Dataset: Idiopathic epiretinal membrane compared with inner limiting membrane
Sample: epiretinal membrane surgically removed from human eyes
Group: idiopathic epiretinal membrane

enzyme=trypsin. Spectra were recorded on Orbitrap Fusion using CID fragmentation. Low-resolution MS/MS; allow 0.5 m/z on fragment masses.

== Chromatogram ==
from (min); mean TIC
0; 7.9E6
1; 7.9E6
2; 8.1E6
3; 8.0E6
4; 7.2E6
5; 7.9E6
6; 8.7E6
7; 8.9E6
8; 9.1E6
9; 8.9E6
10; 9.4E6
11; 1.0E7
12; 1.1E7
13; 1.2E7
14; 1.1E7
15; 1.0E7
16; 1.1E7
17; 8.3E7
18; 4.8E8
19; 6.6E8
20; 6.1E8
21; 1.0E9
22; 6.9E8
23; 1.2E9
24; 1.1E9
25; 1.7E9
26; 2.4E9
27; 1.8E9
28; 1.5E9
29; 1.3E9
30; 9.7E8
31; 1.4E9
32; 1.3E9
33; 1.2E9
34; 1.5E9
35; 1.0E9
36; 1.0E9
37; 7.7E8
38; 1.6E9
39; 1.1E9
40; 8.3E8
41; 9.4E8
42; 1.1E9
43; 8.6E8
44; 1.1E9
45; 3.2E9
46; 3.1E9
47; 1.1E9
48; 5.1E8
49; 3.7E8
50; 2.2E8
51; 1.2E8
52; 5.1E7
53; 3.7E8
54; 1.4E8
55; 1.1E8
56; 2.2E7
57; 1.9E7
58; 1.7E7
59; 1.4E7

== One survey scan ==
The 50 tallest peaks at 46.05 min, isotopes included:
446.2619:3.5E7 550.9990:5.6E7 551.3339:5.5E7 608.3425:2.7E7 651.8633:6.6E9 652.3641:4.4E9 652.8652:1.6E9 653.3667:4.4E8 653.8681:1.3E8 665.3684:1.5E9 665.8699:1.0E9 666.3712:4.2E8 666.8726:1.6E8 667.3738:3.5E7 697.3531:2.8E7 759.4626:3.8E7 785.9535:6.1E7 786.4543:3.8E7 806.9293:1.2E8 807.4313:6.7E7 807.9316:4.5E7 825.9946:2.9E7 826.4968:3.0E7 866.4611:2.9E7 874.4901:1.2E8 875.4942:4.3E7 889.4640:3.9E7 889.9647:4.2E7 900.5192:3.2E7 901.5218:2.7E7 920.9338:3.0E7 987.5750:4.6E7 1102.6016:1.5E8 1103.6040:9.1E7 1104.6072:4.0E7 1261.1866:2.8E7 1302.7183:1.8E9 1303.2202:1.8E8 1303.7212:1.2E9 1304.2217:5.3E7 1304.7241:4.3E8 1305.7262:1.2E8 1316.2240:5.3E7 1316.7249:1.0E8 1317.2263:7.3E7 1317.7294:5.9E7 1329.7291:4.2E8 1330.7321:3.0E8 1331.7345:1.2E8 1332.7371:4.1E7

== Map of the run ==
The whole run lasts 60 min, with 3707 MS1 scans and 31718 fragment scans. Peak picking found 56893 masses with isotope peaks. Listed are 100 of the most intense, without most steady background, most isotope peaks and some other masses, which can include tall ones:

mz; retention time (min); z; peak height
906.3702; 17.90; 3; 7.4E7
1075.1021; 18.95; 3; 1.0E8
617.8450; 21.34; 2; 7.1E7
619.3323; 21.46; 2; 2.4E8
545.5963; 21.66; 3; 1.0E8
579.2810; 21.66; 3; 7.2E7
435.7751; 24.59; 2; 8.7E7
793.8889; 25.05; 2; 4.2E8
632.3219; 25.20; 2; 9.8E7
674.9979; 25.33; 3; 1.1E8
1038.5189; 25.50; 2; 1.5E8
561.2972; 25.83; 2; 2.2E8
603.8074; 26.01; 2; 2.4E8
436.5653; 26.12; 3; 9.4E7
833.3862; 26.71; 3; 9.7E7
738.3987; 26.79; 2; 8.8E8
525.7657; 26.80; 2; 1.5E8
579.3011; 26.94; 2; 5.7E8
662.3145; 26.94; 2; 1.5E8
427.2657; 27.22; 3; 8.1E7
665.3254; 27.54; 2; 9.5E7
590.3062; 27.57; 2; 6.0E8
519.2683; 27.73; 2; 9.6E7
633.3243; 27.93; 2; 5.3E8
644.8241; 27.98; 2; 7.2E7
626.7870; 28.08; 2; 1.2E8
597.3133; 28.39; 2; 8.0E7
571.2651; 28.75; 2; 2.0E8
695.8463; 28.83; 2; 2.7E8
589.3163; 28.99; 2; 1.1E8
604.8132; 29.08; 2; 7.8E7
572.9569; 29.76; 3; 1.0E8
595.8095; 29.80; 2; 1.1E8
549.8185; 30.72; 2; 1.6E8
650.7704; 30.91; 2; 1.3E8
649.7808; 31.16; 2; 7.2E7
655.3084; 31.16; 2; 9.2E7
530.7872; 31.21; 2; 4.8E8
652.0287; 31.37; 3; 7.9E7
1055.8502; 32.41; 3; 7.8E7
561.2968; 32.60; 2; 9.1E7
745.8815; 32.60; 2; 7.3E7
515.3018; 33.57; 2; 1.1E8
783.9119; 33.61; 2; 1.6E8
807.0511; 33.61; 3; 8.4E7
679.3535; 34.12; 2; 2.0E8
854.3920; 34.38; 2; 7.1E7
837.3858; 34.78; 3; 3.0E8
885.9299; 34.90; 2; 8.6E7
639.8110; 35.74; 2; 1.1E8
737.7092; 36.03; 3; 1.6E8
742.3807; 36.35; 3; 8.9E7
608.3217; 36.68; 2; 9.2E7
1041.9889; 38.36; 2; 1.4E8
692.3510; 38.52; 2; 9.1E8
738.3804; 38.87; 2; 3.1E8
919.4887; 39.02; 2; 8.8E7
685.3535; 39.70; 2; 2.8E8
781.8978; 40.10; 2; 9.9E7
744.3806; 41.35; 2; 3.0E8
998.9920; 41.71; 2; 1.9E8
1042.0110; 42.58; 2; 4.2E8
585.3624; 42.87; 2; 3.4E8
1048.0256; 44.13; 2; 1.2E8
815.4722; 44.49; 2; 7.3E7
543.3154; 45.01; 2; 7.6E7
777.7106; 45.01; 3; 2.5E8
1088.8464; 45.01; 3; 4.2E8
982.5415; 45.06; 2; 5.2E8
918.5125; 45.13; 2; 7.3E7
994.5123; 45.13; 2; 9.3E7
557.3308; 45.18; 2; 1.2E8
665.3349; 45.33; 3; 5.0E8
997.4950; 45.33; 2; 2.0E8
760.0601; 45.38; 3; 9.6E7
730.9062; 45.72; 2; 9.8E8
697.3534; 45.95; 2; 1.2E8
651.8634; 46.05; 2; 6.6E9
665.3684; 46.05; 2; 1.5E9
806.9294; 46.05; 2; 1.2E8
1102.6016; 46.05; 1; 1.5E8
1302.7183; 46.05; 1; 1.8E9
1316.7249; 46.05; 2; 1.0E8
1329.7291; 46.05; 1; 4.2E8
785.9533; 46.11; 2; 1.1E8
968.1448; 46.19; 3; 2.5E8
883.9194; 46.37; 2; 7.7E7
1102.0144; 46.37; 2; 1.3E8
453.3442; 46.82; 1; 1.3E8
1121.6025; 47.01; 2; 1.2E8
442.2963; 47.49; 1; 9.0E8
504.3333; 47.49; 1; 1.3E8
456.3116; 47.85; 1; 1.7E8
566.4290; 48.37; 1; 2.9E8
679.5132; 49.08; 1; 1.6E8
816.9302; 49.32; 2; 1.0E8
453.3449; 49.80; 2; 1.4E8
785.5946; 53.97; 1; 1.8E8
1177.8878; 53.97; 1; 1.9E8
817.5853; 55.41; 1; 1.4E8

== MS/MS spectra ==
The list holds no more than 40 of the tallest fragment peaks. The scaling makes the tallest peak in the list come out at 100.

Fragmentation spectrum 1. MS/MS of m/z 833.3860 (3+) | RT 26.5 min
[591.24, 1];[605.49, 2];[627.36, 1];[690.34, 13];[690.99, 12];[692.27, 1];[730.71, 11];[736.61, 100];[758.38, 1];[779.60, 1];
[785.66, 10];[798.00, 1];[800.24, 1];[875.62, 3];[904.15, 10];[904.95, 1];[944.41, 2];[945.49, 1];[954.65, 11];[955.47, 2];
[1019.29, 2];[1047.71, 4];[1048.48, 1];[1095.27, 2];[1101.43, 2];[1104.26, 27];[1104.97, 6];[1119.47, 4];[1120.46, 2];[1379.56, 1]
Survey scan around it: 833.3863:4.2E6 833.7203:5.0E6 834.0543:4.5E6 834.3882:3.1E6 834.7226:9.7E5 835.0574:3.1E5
Likeliest peptide: SGFP[+15.9949]GETGSP[+15.9949]GIP[+15.9949]GHQGEMGPLGQR
Est. probability: 0.40
Competing matches: other (confidence 0.60)
Interpreted peaks:
y9 944.41
y13++ 690.34
y17++ 875.62
y18++ 904.15
y19++ 954.65
y21++ 1047.71
y22++ 1104.26
y22+++ 736.61
y23+++ 785.66
b12 1119.47
y22-H2O++ 1095.27
y22-H2O+++ or y22-NH3+++ 730.71
y9 13C 945.49
b12 13C 1120.46

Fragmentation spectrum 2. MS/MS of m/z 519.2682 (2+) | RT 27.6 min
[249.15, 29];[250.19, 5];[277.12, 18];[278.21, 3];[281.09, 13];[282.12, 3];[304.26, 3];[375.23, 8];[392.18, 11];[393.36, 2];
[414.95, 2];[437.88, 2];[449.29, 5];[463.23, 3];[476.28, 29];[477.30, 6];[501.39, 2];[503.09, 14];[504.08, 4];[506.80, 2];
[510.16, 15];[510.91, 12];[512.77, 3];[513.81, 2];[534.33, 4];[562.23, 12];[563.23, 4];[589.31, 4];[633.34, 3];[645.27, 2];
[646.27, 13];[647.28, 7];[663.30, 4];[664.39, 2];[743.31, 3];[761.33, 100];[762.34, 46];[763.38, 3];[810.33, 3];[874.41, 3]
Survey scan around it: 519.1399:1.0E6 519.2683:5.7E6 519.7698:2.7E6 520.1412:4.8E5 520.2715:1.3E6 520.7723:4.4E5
Likeliest peptide: YLDGLTAER
Est. probability: 0.99
Interpreted peaks:
y2 304.26
y3 375.23
y4 476.28
y5 589.31
y6 646.27
y7 761.33
y8 874.41
b2 277.12
b3 392.18
b4 449.29
b5 562.23
b6 663.30
y7-H2O 743.31
b6-H2O 645.27
a2 249.15
a5 534.33
parent-H2O++ 510.16
b3 13C 393.36
y4 13C 477.30
b5 13C 563.23
y6 13C 647.28
y7 13C 762.34

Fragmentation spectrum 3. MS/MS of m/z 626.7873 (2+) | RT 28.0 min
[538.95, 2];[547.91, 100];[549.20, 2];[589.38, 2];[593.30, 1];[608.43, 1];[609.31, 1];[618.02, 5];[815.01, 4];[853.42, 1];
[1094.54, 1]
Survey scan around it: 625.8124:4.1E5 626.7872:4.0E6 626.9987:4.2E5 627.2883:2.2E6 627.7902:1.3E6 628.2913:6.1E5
Likeliest peptide: ASPGSC[+57.0215]LEEFR
Est. probability: 0.60
Competing matches: other (confidence 0.40)
Interpreted peaks:
y9++ 547.91
y9-H2O++ 538.95
parent-H2O++ 618.02

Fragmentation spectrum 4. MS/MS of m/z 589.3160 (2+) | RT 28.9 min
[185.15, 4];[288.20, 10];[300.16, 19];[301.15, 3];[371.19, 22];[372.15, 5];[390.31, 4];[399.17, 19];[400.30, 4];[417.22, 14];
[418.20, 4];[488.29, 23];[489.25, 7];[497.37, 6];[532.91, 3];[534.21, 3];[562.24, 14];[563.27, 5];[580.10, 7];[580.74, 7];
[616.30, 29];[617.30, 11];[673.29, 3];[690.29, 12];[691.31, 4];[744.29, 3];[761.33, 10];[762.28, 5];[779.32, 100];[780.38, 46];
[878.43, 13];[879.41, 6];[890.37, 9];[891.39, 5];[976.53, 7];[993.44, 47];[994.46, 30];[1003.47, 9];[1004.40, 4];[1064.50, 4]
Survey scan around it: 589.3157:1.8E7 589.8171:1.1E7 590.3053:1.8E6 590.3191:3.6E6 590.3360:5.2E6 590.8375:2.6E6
Likeliest peptide: LADVYQAELR
Est. probability: 0.99
Interpreted peaks:
y2 288.20
y3 417.22
y4 488.29
y5 616.30
y6 779.32
y6++ 390.31
y7 878.43
y8 993.44
y8++ 497.37
y9 1064.50
y9++ 532.91
b2 185.15
b3 300.16
b4 399.17
b5 562.24
b6 690.29
b7 761.33
b8 890.37
b9 1003.47
y8-NH3 976.53
b6-NH3 673.29
b7-NH3 744.29
a4 371.19
a5 534.21
b4 13C 400.30
y3 13C 418.20
y4 13C 489.25
b5 13C 563.27
y5 13C 617.30
b6 13C 691.31
y6 13C 780.38
y7 13C 879.41
b8 13C 891.39
y8 13C 994.46
b9 13C 1004.40

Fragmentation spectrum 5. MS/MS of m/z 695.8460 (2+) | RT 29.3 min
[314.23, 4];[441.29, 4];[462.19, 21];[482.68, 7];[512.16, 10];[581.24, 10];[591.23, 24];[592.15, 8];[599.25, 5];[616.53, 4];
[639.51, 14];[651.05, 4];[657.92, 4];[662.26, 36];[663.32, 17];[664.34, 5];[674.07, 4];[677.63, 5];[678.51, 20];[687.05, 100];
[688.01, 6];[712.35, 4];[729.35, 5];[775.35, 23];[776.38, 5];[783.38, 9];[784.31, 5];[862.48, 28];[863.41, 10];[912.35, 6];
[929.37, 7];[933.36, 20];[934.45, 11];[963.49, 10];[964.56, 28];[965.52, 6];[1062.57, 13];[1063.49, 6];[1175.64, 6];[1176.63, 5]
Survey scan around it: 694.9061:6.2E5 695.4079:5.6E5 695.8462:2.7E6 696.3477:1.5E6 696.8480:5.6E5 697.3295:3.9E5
Likeliest peptide: QSLEASLAETEGR
Est. probability: 0.99
Interpreted peaks:
y4 462.19
y5 591.23
y6 662.26
y7 775.35
y8 862.48
y9 933.36
y10 1062.57
y11 1175.64
b7 729.35
b9 929.37
b4-NH3 441.29
b5-NH3 512.16
b6-NH3 599.25
b7-NH3 712.35
b8-NH3 783.38
b9-NH3 912.35
parent-H2O++ 687.05
y5 13C 592.15
y6 13C 663.32
y7 13C 776.38
b8-NH3 13C 784.31
y8 13C 863.41
y9 13C 934.45
y10 13C 1063.49
y11 13C 1176.63

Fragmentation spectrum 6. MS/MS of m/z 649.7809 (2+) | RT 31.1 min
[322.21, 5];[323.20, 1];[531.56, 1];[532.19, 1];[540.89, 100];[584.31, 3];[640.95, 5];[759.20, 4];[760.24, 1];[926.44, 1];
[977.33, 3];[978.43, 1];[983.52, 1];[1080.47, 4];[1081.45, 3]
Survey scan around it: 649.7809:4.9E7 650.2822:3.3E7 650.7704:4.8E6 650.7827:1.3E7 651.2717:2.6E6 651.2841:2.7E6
Likeliest peptide: MSPGSC[+57.0215]LEDFR
Est. probability: 0.99
Interpreted peaks:
y2 322.21
y7 926.44
y9 1080.47
y9++ 540.89
y10++ 584.31
b9 977.33
parent-H2O++ 640.95
b9 13C 978.43
y9 13C 1081.45

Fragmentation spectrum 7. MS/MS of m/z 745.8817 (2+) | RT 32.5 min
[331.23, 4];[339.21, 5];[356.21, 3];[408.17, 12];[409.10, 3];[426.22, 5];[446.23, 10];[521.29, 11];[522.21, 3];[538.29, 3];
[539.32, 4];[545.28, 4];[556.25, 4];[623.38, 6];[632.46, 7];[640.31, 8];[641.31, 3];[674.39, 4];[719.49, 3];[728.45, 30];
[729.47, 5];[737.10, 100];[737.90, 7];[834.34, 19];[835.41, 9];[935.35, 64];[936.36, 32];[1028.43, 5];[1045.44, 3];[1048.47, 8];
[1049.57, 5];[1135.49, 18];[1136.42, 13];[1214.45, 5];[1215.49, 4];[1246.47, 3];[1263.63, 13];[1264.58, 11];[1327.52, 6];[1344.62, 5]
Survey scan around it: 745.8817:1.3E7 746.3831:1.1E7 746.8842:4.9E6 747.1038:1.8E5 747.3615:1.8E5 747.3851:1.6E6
Likeliest peptide: QVQSLTC[+57.0215]EVDALK
Est. probability: 0.99
Interpreted peaks:
y3 331.23
y4 446.23
y5 545.28
y6 674.39
y7 834.34
y8 935.35
y9 1048.47
y10 1135.49
y11 1263.63
y11++ 632.46
b3 356.21
b5 556.25
b9 1045.44
y11-NH3 1246.47
y11-H2O++ 623.38
b3-NH3 339.21
b4-NH3 426.22
b5-H2O 538.29
b5-NH3 539.32
b6-NH3 640.31
b9-NH3 1028.43
b11-NH3 1214.45
b12-NH3 1327.52
parent-H2O++ 737.10
b6-NH3 13C 641.31
y7 13C 835.41
y8 13C 936.36
y9 13C 1049.57
y10 13C 1136.42
b11-NH3 13C 1215.49
y11 13C 1264.58

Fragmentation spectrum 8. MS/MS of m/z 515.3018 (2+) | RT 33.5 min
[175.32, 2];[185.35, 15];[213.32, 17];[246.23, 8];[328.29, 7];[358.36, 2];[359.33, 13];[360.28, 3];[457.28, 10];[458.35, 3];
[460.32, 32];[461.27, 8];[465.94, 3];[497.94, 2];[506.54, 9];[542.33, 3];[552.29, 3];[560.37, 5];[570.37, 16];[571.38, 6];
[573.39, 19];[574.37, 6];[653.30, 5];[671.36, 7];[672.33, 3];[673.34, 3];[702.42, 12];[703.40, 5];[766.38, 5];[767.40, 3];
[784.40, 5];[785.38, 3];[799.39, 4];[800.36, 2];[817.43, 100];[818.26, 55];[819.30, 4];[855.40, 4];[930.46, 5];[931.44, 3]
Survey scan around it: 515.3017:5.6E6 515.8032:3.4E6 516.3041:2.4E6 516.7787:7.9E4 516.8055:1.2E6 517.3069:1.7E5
Likeliest peptide: VLDELTLAR
Est. probability: 0.99
Interpreted peaks:
y2 246.23
y3 359.33
y4 460.32
y5 573.39
y6 702.42
y7 817.43
y8 930.46
y8++ 465.94
b2 213.32
b3 328.29
b4 457.28
b5 570.37
b6 671.36
b7 784.40
b8 855.40
y7-H2O 799.39
b5-H2O 552.29
b6-H2O 653.30
b7-H2O 766.38
a2 185.35
a5 542.33
parent-H2O++ 506.54
y3 13C 360.28
b4 13C 458.35
y4 13C 461.27
b5 13C 571.38
y5 13C 574.37
b6 13C 672.33
y6 13C 703.40
b7-H2O 13C 767.40
b7 13C 785.38
y7 13C 818.26
y8 13C 931.44

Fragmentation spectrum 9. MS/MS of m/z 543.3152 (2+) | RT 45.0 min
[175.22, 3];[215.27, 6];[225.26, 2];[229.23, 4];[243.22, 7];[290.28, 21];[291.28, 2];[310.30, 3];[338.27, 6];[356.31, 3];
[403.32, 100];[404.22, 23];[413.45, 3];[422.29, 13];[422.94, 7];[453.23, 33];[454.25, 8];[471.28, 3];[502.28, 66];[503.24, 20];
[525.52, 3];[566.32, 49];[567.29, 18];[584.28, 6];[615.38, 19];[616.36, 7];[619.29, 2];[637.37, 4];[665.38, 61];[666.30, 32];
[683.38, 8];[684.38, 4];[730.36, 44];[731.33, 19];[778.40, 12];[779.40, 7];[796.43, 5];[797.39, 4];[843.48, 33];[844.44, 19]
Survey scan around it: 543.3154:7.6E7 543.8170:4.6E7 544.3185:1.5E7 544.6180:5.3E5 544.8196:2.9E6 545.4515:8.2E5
Likeliest peptide: EIIDLVLDR
Est. probability: 0.99
Interpreted peaks:
y1 175.22
y2 290.28
y3 403.32
y4 502.28
y5 615.38
y6 730.36
y7 843.48
y7++ 422.29
b2 243.22
b3 356.31
b4 471.28
b5 584.28
b6 683.38
b7 796.43
b3-H2O 338.27
b4-H2O 453.23
b5-H2O 566.32
b6-H2O 665.38
b7-H2O 778.40
a2 215.27
y3 13C 404.22
y4 13C 503.24
b5-H2O 13C 567.29
y5 13C 616.36
b6-H2O 13C 666.30
b6 13C 684.38
y6 13C 731.33
b7-H2O 13C 779.40
y7 13C 844.44

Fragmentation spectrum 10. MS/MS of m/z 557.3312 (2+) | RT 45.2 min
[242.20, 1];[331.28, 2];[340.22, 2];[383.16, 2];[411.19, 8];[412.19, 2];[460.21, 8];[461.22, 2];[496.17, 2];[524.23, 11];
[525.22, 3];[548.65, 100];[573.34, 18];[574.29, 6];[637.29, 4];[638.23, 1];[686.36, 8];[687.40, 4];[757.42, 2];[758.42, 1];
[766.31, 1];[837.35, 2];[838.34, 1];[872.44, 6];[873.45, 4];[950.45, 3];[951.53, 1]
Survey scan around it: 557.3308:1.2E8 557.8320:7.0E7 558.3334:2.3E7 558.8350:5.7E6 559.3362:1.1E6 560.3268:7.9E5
Likeliest peptide: QLDALLEALK
Est. probability: 0.99
Interpreted peaks:
y3 331.28
y4 460.21
y5 573.34
y6 686.36
y7 757.42
y8 872.44
b4-NH3 411.19
b5-NH3 524.23
b6-NH3 637.29
b7-NH3 766.31
b8-NH3 837.35
b9-NH3 950.45
parent-H2O++ 548.65
b4-NH3 13C 412.19
y4 13C 461.22
b5-NH3 13C 525.22
y5 13C 574.29
b6-NH3 13C 638.23
y6 13C 687.40
y7 13C 758.42
b8-NH3 13C 838.34
y8 13C 873.45
b9-NH3 13C 951.53

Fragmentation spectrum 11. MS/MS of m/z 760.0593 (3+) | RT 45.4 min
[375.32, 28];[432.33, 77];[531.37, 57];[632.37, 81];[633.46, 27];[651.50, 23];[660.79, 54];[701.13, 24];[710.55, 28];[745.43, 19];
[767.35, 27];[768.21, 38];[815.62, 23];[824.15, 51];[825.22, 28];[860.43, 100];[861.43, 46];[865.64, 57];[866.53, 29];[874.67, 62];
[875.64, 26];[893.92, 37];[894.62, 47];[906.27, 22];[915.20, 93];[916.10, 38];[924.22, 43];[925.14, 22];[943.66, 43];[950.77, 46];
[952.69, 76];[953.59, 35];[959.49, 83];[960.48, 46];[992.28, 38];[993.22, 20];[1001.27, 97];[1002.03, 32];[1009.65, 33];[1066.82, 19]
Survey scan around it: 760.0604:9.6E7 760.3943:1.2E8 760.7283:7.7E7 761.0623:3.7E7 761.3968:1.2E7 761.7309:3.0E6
Likeliest peptide: YNTIDDLKDQIVDLTVGNNK
Est. probability: 0.99
Interpreted peaks:
y3 375.32
y4 432.33
y5 531.37
y6 632.37
y7 745.43
y8 860.43
y9 959.49
y16++ 893.92
y17++ 950.77
y18++ 1001.27
b11++ 660.79
b13++ 767.35
b14++ 824.15
b15++ 874.67
b16++ 924.22
b17++ 952.69
b18++ 1009.65
b19++ 1066.82
b11-H2O++ 651.50
b12-H2O++ 701.13
y6 13C 633.46
y8 13C 861.43
y9 13C 960.48

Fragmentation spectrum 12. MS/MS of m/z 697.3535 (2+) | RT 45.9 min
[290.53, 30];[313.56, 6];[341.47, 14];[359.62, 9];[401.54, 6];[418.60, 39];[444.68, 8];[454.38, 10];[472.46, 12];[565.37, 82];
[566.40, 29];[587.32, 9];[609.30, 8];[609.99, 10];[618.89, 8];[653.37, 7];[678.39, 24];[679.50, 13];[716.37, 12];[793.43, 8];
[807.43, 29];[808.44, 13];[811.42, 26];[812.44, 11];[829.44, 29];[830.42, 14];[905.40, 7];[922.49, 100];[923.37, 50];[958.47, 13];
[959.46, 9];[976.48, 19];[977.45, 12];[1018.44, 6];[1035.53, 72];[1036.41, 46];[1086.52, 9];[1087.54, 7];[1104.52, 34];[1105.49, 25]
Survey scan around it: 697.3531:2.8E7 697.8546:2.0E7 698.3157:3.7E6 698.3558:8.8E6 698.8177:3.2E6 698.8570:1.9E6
Likeliest peptide: ASSIIDELFQDR
Est. probability: 0.99
Interpreted peaks:
y4 565.37
y5 678.39
y6 807.43
y7 922.49
y8 1035.53
b6 587.32
b7 716.37
b8 829.44
b9 976.48
b10 1104.52
y7-NH3 905.40
y8-NH3 1018.44
y10-H2O++ 609.30
b5-H2O 454.38
b8-H2O 811.42
b9-H2O 958.47
b10-H2O 1086.52
y4 13C 566.40
y5 13C 679.50
y6 13C 808.44
b8-H2O 13C 812.44
b8 13C 830.42
y7 13C 923.37
b9-H2O 13C 959.46
b9 13C 977.45
y8 13C 1036.41
b10 13C 1105.49

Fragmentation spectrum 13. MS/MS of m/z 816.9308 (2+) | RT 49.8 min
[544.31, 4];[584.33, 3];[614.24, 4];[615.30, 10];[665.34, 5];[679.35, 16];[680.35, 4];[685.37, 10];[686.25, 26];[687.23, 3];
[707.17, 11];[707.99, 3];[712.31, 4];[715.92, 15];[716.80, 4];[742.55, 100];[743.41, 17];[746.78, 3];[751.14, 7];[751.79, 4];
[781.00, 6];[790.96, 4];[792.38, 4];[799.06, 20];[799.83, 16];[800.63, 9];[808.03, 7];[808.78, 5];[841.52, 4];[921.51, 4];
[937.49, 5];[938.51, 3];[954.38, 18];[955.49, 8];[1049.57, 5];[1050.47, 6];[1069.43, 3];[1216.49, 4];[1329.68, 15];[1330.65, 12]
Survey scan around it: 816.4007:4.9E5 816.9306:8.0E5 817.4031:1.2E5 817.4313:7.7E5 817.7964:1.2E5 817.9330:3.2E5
Likeliest peptide: LDNLQQEIDFLTAL
Est. probability: 0.99
Interpreted peaks:
y6 679.35
y7 792.38
y8 921.51
y9 1049.57
b5 584.33
b6 712.31
b7 841.52
b8 954.38
b9 1069.43
b10 1216.49
b11 1329.68
b8-NH3 937.49
parent-H2O++ 808.03
y6 13C 680.35
b8-NH3 13C 938.51
b8 13C 955.49
b11 13C 1330.65

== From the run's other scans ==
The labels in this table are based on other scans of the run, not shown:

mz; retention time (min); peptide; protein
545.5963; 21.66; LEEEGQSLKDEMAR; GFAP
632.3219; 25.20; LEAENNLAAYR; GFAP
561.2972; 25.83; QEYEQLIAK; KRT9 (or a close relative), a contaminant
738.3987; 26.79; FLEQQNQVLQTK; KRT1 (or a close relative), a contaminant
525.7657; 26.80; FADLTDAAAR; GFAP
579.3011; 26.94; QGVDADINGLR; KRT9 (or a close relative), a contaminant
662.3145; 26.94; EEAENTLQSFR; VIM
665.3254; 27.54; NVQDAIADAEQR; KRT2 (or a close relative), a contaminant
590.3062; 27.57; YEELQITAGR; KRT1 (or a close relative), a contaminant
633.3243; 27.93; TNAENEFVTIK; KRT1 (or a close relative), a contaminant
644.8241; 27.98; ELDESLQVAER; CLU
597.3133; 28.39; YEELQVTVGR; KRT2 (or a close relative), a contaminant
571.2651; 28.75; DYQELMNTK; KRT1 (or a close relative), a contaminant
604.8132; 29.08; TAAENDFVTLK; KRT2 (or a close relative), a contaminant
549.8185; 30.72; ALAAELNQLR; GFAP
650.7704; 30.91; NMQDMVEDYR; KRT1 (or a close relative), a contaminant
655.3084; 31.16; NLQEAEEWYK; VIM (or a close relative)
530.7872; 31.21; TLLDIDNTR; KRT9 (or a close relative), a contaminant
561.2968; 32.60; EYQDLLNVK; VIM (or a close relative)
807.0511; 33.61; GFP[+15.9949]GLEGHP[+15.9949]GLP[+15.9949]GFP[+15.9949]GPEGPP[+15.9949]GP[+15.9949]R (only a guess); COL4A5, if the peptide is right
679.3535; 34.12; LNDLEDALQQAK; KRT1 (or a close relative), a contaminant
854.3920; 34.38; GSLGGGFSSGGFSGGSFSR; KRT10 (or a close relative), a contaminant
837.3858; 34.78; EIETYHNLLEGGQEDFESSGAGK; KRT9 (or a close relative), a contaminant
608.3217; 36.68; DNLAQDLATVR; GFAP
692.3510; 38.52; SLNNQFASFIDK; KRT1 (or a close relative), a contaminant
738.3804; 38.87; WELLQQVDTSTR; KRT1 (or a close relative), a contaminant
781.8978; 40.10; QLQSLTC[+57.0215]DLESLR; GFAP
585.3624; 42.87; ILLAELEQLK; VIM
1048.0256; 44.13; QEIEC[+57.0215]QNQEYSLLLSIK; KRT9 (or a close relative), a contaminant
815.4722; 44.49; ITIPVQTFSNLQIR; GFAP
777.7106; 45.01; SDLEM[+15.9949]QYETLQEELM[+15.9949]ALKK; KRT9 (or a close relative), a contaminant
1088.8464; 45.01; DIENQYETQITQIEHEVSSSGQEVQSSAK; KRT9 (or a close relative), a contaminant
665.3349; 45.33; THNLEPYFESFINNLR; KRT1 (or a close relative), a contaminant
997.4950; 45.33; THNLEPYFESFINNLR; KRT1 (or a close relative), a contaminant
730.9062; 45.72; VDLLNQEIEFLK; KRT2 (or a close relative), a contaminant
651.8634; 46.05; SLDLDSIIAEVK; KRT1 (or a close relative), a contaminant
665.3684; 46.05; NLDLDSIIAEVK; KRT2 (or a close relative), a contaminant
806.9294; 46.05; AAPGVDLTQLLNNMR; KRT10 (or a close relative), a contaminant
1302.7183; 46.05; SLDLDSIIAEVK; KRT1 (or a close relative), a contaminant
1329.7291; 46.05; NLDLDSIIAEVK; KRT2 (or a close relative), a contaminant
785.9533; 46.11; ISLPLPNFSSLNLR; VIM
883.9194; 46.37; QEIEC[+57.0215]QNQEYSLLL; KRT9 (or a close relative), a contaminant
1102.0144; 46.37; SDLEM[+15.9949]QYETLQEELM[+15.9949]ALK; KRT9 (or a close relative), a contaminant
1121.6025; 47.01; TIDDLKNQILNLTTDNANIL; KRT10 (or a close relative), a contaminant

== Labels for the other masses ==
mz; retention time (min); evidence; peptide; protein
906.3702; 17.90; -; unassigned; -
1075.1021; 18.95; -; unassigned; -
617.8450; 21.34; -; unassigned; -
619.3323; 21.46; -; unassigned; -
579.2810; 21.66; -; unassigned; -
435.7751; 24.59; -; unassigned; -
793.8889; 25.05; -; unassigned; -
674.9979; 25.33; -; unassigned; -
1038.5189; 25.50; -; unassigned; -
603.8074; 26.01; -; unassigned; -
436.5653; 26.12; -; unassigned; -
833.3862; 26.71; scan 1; SGFP[+15.9949]GETGSP[+15.9949]GIP[+15.9949]GHQGEMGPLGQR (only a guess); COL4A3, if the peptide is right
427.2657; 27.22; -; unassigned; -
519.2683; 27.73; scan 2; YLDGLTAER; KRT2 (or a close relative), a contaminant
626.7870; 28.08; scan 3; ASPGSC[+57.0215]LEEFR (uncertain); COL4A5 (or a close relative), if the peptide is right
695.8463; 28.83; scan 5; QSLEASLAETEGR; KRT10 (or a close relative), a contaminant
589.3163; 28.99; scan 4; LADVYQAELR; GFAP
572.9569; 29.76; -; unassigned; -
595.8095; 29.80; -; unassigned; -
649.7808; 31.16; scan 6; MSPGSC[+57.0215]LEDFR; COL4A4
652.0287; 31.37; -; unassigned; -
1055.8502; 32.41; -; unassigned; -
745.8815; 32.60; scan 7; QVQSLTC[+57.0215]EVDALK; VIM
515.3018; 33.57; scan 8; VLDELTLAR; KRT14 (or a close relative), a contaminant
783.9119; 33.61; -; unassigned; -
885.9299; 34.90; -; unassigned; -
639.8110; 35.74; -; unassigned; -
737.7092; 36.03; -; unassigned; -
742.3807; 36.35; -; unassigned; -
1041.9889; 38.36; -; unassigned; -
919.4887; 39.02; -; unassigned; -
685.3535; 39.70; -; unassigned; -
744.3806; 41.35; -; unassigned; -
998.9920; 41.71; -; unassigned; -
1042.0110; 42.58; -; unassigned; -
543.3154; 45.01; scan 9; EIIDLVLDR; TUBA1A (or a close relative)
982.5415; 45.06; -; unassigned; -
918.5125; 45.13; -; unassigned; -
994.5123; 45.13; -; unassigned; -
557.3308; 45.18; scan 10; QLDALLEALK; LAMB2
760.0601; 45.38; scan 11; YNTIDDLKDQIVDLTVGNNK; KRT9 (or a close relative), a contaminant
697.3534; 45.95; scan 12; ASSIIDELFQDR; CLU
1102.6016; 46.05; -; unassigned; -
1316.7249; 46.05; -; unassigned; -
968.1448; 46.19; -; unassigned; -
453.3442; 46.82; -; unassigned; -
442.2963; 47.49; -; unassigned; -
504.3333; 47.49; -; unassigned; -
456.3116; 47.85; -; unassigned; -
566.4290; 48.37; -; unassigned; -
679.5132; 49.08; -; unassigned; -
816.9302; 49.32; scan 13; LDNLQQEIDFLTAL; KRT1 (or a close relative), a contaminant
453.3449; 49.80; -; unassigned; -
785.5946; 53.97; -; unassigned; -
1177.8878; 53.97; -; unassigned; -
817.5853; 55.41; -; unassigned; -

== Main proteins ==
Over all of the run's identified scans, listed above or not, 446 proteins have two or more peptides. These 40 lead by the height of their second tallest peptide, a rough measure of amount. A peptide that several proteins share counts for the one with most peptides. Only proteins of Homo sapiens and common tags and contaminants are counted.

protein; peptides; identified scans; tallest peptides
Keratin, type II cytoskeletal 2 epidermal (KRT2, P35908), a common contaminant; 44; 54; 1.5E9 9.8E8 9.6E7
Keratin, type II cytoskeletal 1 (KRT1, P04264), a common contaminant; 74; 147; 6.6E9 9.1E8 8.8E8
Keratin, type I cytoskeletal 9 (KRT9, P35527), a common contaminant; 78; 131; 5.7E8 4.8E8 4.2E8
Keratin, type I cytoskeletal 10 (KRT10, P13645), a common contaminant; 67; 102; 4.0E8 3.2E8 2.7E8
Vimentin (VIM, P08670); 48; 81; 3.4E8 1.5E8 1.1E8
Glial fibrillary acidic protein (GFAP, P14136); 38; 61; 1.6E8 1.5E8 1.1E8
Keratin, type I cytoskeletal 14 (KRT14, P02533), a common contaminant; 40; 50; 1.1E8 9.8E7 4.9E7
Collagen alpha-5(IV) chain (COL4A5, P29400); 32; 34; 1.2E8 8.4E7 3.1E7
Clusterin (CLU, P10909); 23; 28; 1.2E8 7.2E7 3.7E7
Tubulin alpha-1A chain (TUBA1A, Q71U36) (or a close relative); 30; 34; 7.6E7 6.3E7 1.8E7
Keratin, type II cytoskeletal 6B (KRT6B, P04259), a common contaminant; 24; 25; 6.7E7 6.2E7 2.8E7
Laminin subunit beta-2 (LAMB2, P55268); 70; 85; 1.2E8 5.6E7 5.2E7
Collagen alpha-4(IV) chain (COL4A4, P53420); 41; 56; 7.2E7 5.2E7 3.9E7
Laminin subunit gamma-1 (LAMC1, P11047); 48; 58; 5.5E7 3.8E7 1.8E7
Laminin subunit alpha-5 (LAMA5, O15230); 83; 90; 4.2E7 3.4E7 3.3E7
Actin, cytoplasmic 2 (ACTG1, P63261); 35; 46; 5.4E7 3.3E7 2.4E7
Collagen alpha-3(IV) chain (COL4A3, Q01955); 24; 26; 9.7E7 3.3E7 2.5E7
Nidogen-1 (NID1, P14543); 49; 52; 4.6E7 3.0E7 2.9E7
Glyceraldehyde-3-phosphate dehydrogenase (GAPDH, P04406); 26; 31; 3.5E7 2.9E7 1.4E7
Keratin, type II cytoskeletal 5 (KRT5, P13647), a common contaminant; 17; 22; 4.8E7 2.9E7 2.5E7
Hemoglobin subunit beta (HBB, P68871); 9; 10; 5.2E7 2.9E7 1.7E7
Trypsin (P00761, Sus scrofa), a common contaminant; 11; 14; 3.5E8 2.8E7 1.8E7
Collagen alpha-1(XVIII) chain (COL18A1, P39060); 38; 39; 3.0E7 2.7E7 2.6E7
Alpha-S1-casein (CSN1S1, P02662, Bos taurus), a common contaminant; 7; 7; 4.6E7 2.7E7 4.5E6
Alpha-crystallin A chain (CRYAA, P02489); 13; 14; 4.2E7 2.3E7 1.9E7
Keratin, type I cytoskeletal 16 (KRT16, P08779), a common contaminant; 23; 33; 2.7E7 2.0E7 1.5E7
Alpha-enolase (ENO1, P06733); 18; 20; 2.2E7 1.9E7 1.6E7
Albumin (ALB, P02768); 33; 37; 3.3E7 1.7E7 1.4E7
Desmoplakin (DSP, P15924); 32; 33; 4.3E7 1.6E7 9.0E6
Keratin, type II cytoskeletal 6C (KRT6C, P48668), a common contaminant; 4; 5; 1.7E7 1.6E7 1.5E7
Basement membrane-specific heparan sulfate proteoglycan core protein (HSPG2, P98160); 100; 101; 2.0E7 1.4E7 1.3E7
Annexin A2 (ANXA2, P07355); 15; 17; 5.6E7 1.4E7 1.3E7
Pyruvate kinase PKM (PKM, P14618); 32; 39; 1.4E7 1.3E7 1.2E7
Tubulin beta-4B chain (TUBB4B, P68371); 23; 28; 1.9E7 1.2E7 9.8E6
Protein-glutamine gamma-glutamyltransferase 2 (TGM2, P21980); 22; 24; 3.2E7 1.2E7 8.3E6
Apolipoprotein E (APOE, P02649); 13; 16; 1.8E7 1.2E7 1.2E7
Alpha-crystallin B chain (CRYAB, P02511); 13; 15; 1.8E7 1.2E7 1.0E7
14-3-3 protein epsilon (YWHAE, P62258); 13; 15; 2.3E7 1.1E7 9.2E6
Keratin, type I cytoskeletal 17 (KRT17, Q04695), a common contaminant; 10; 10; 1.2E7 1.1E7 6.6E6
Fibrillin-1 (FBN1, P35555); 59; 76; 1.1E7 1.0E7 1.0E7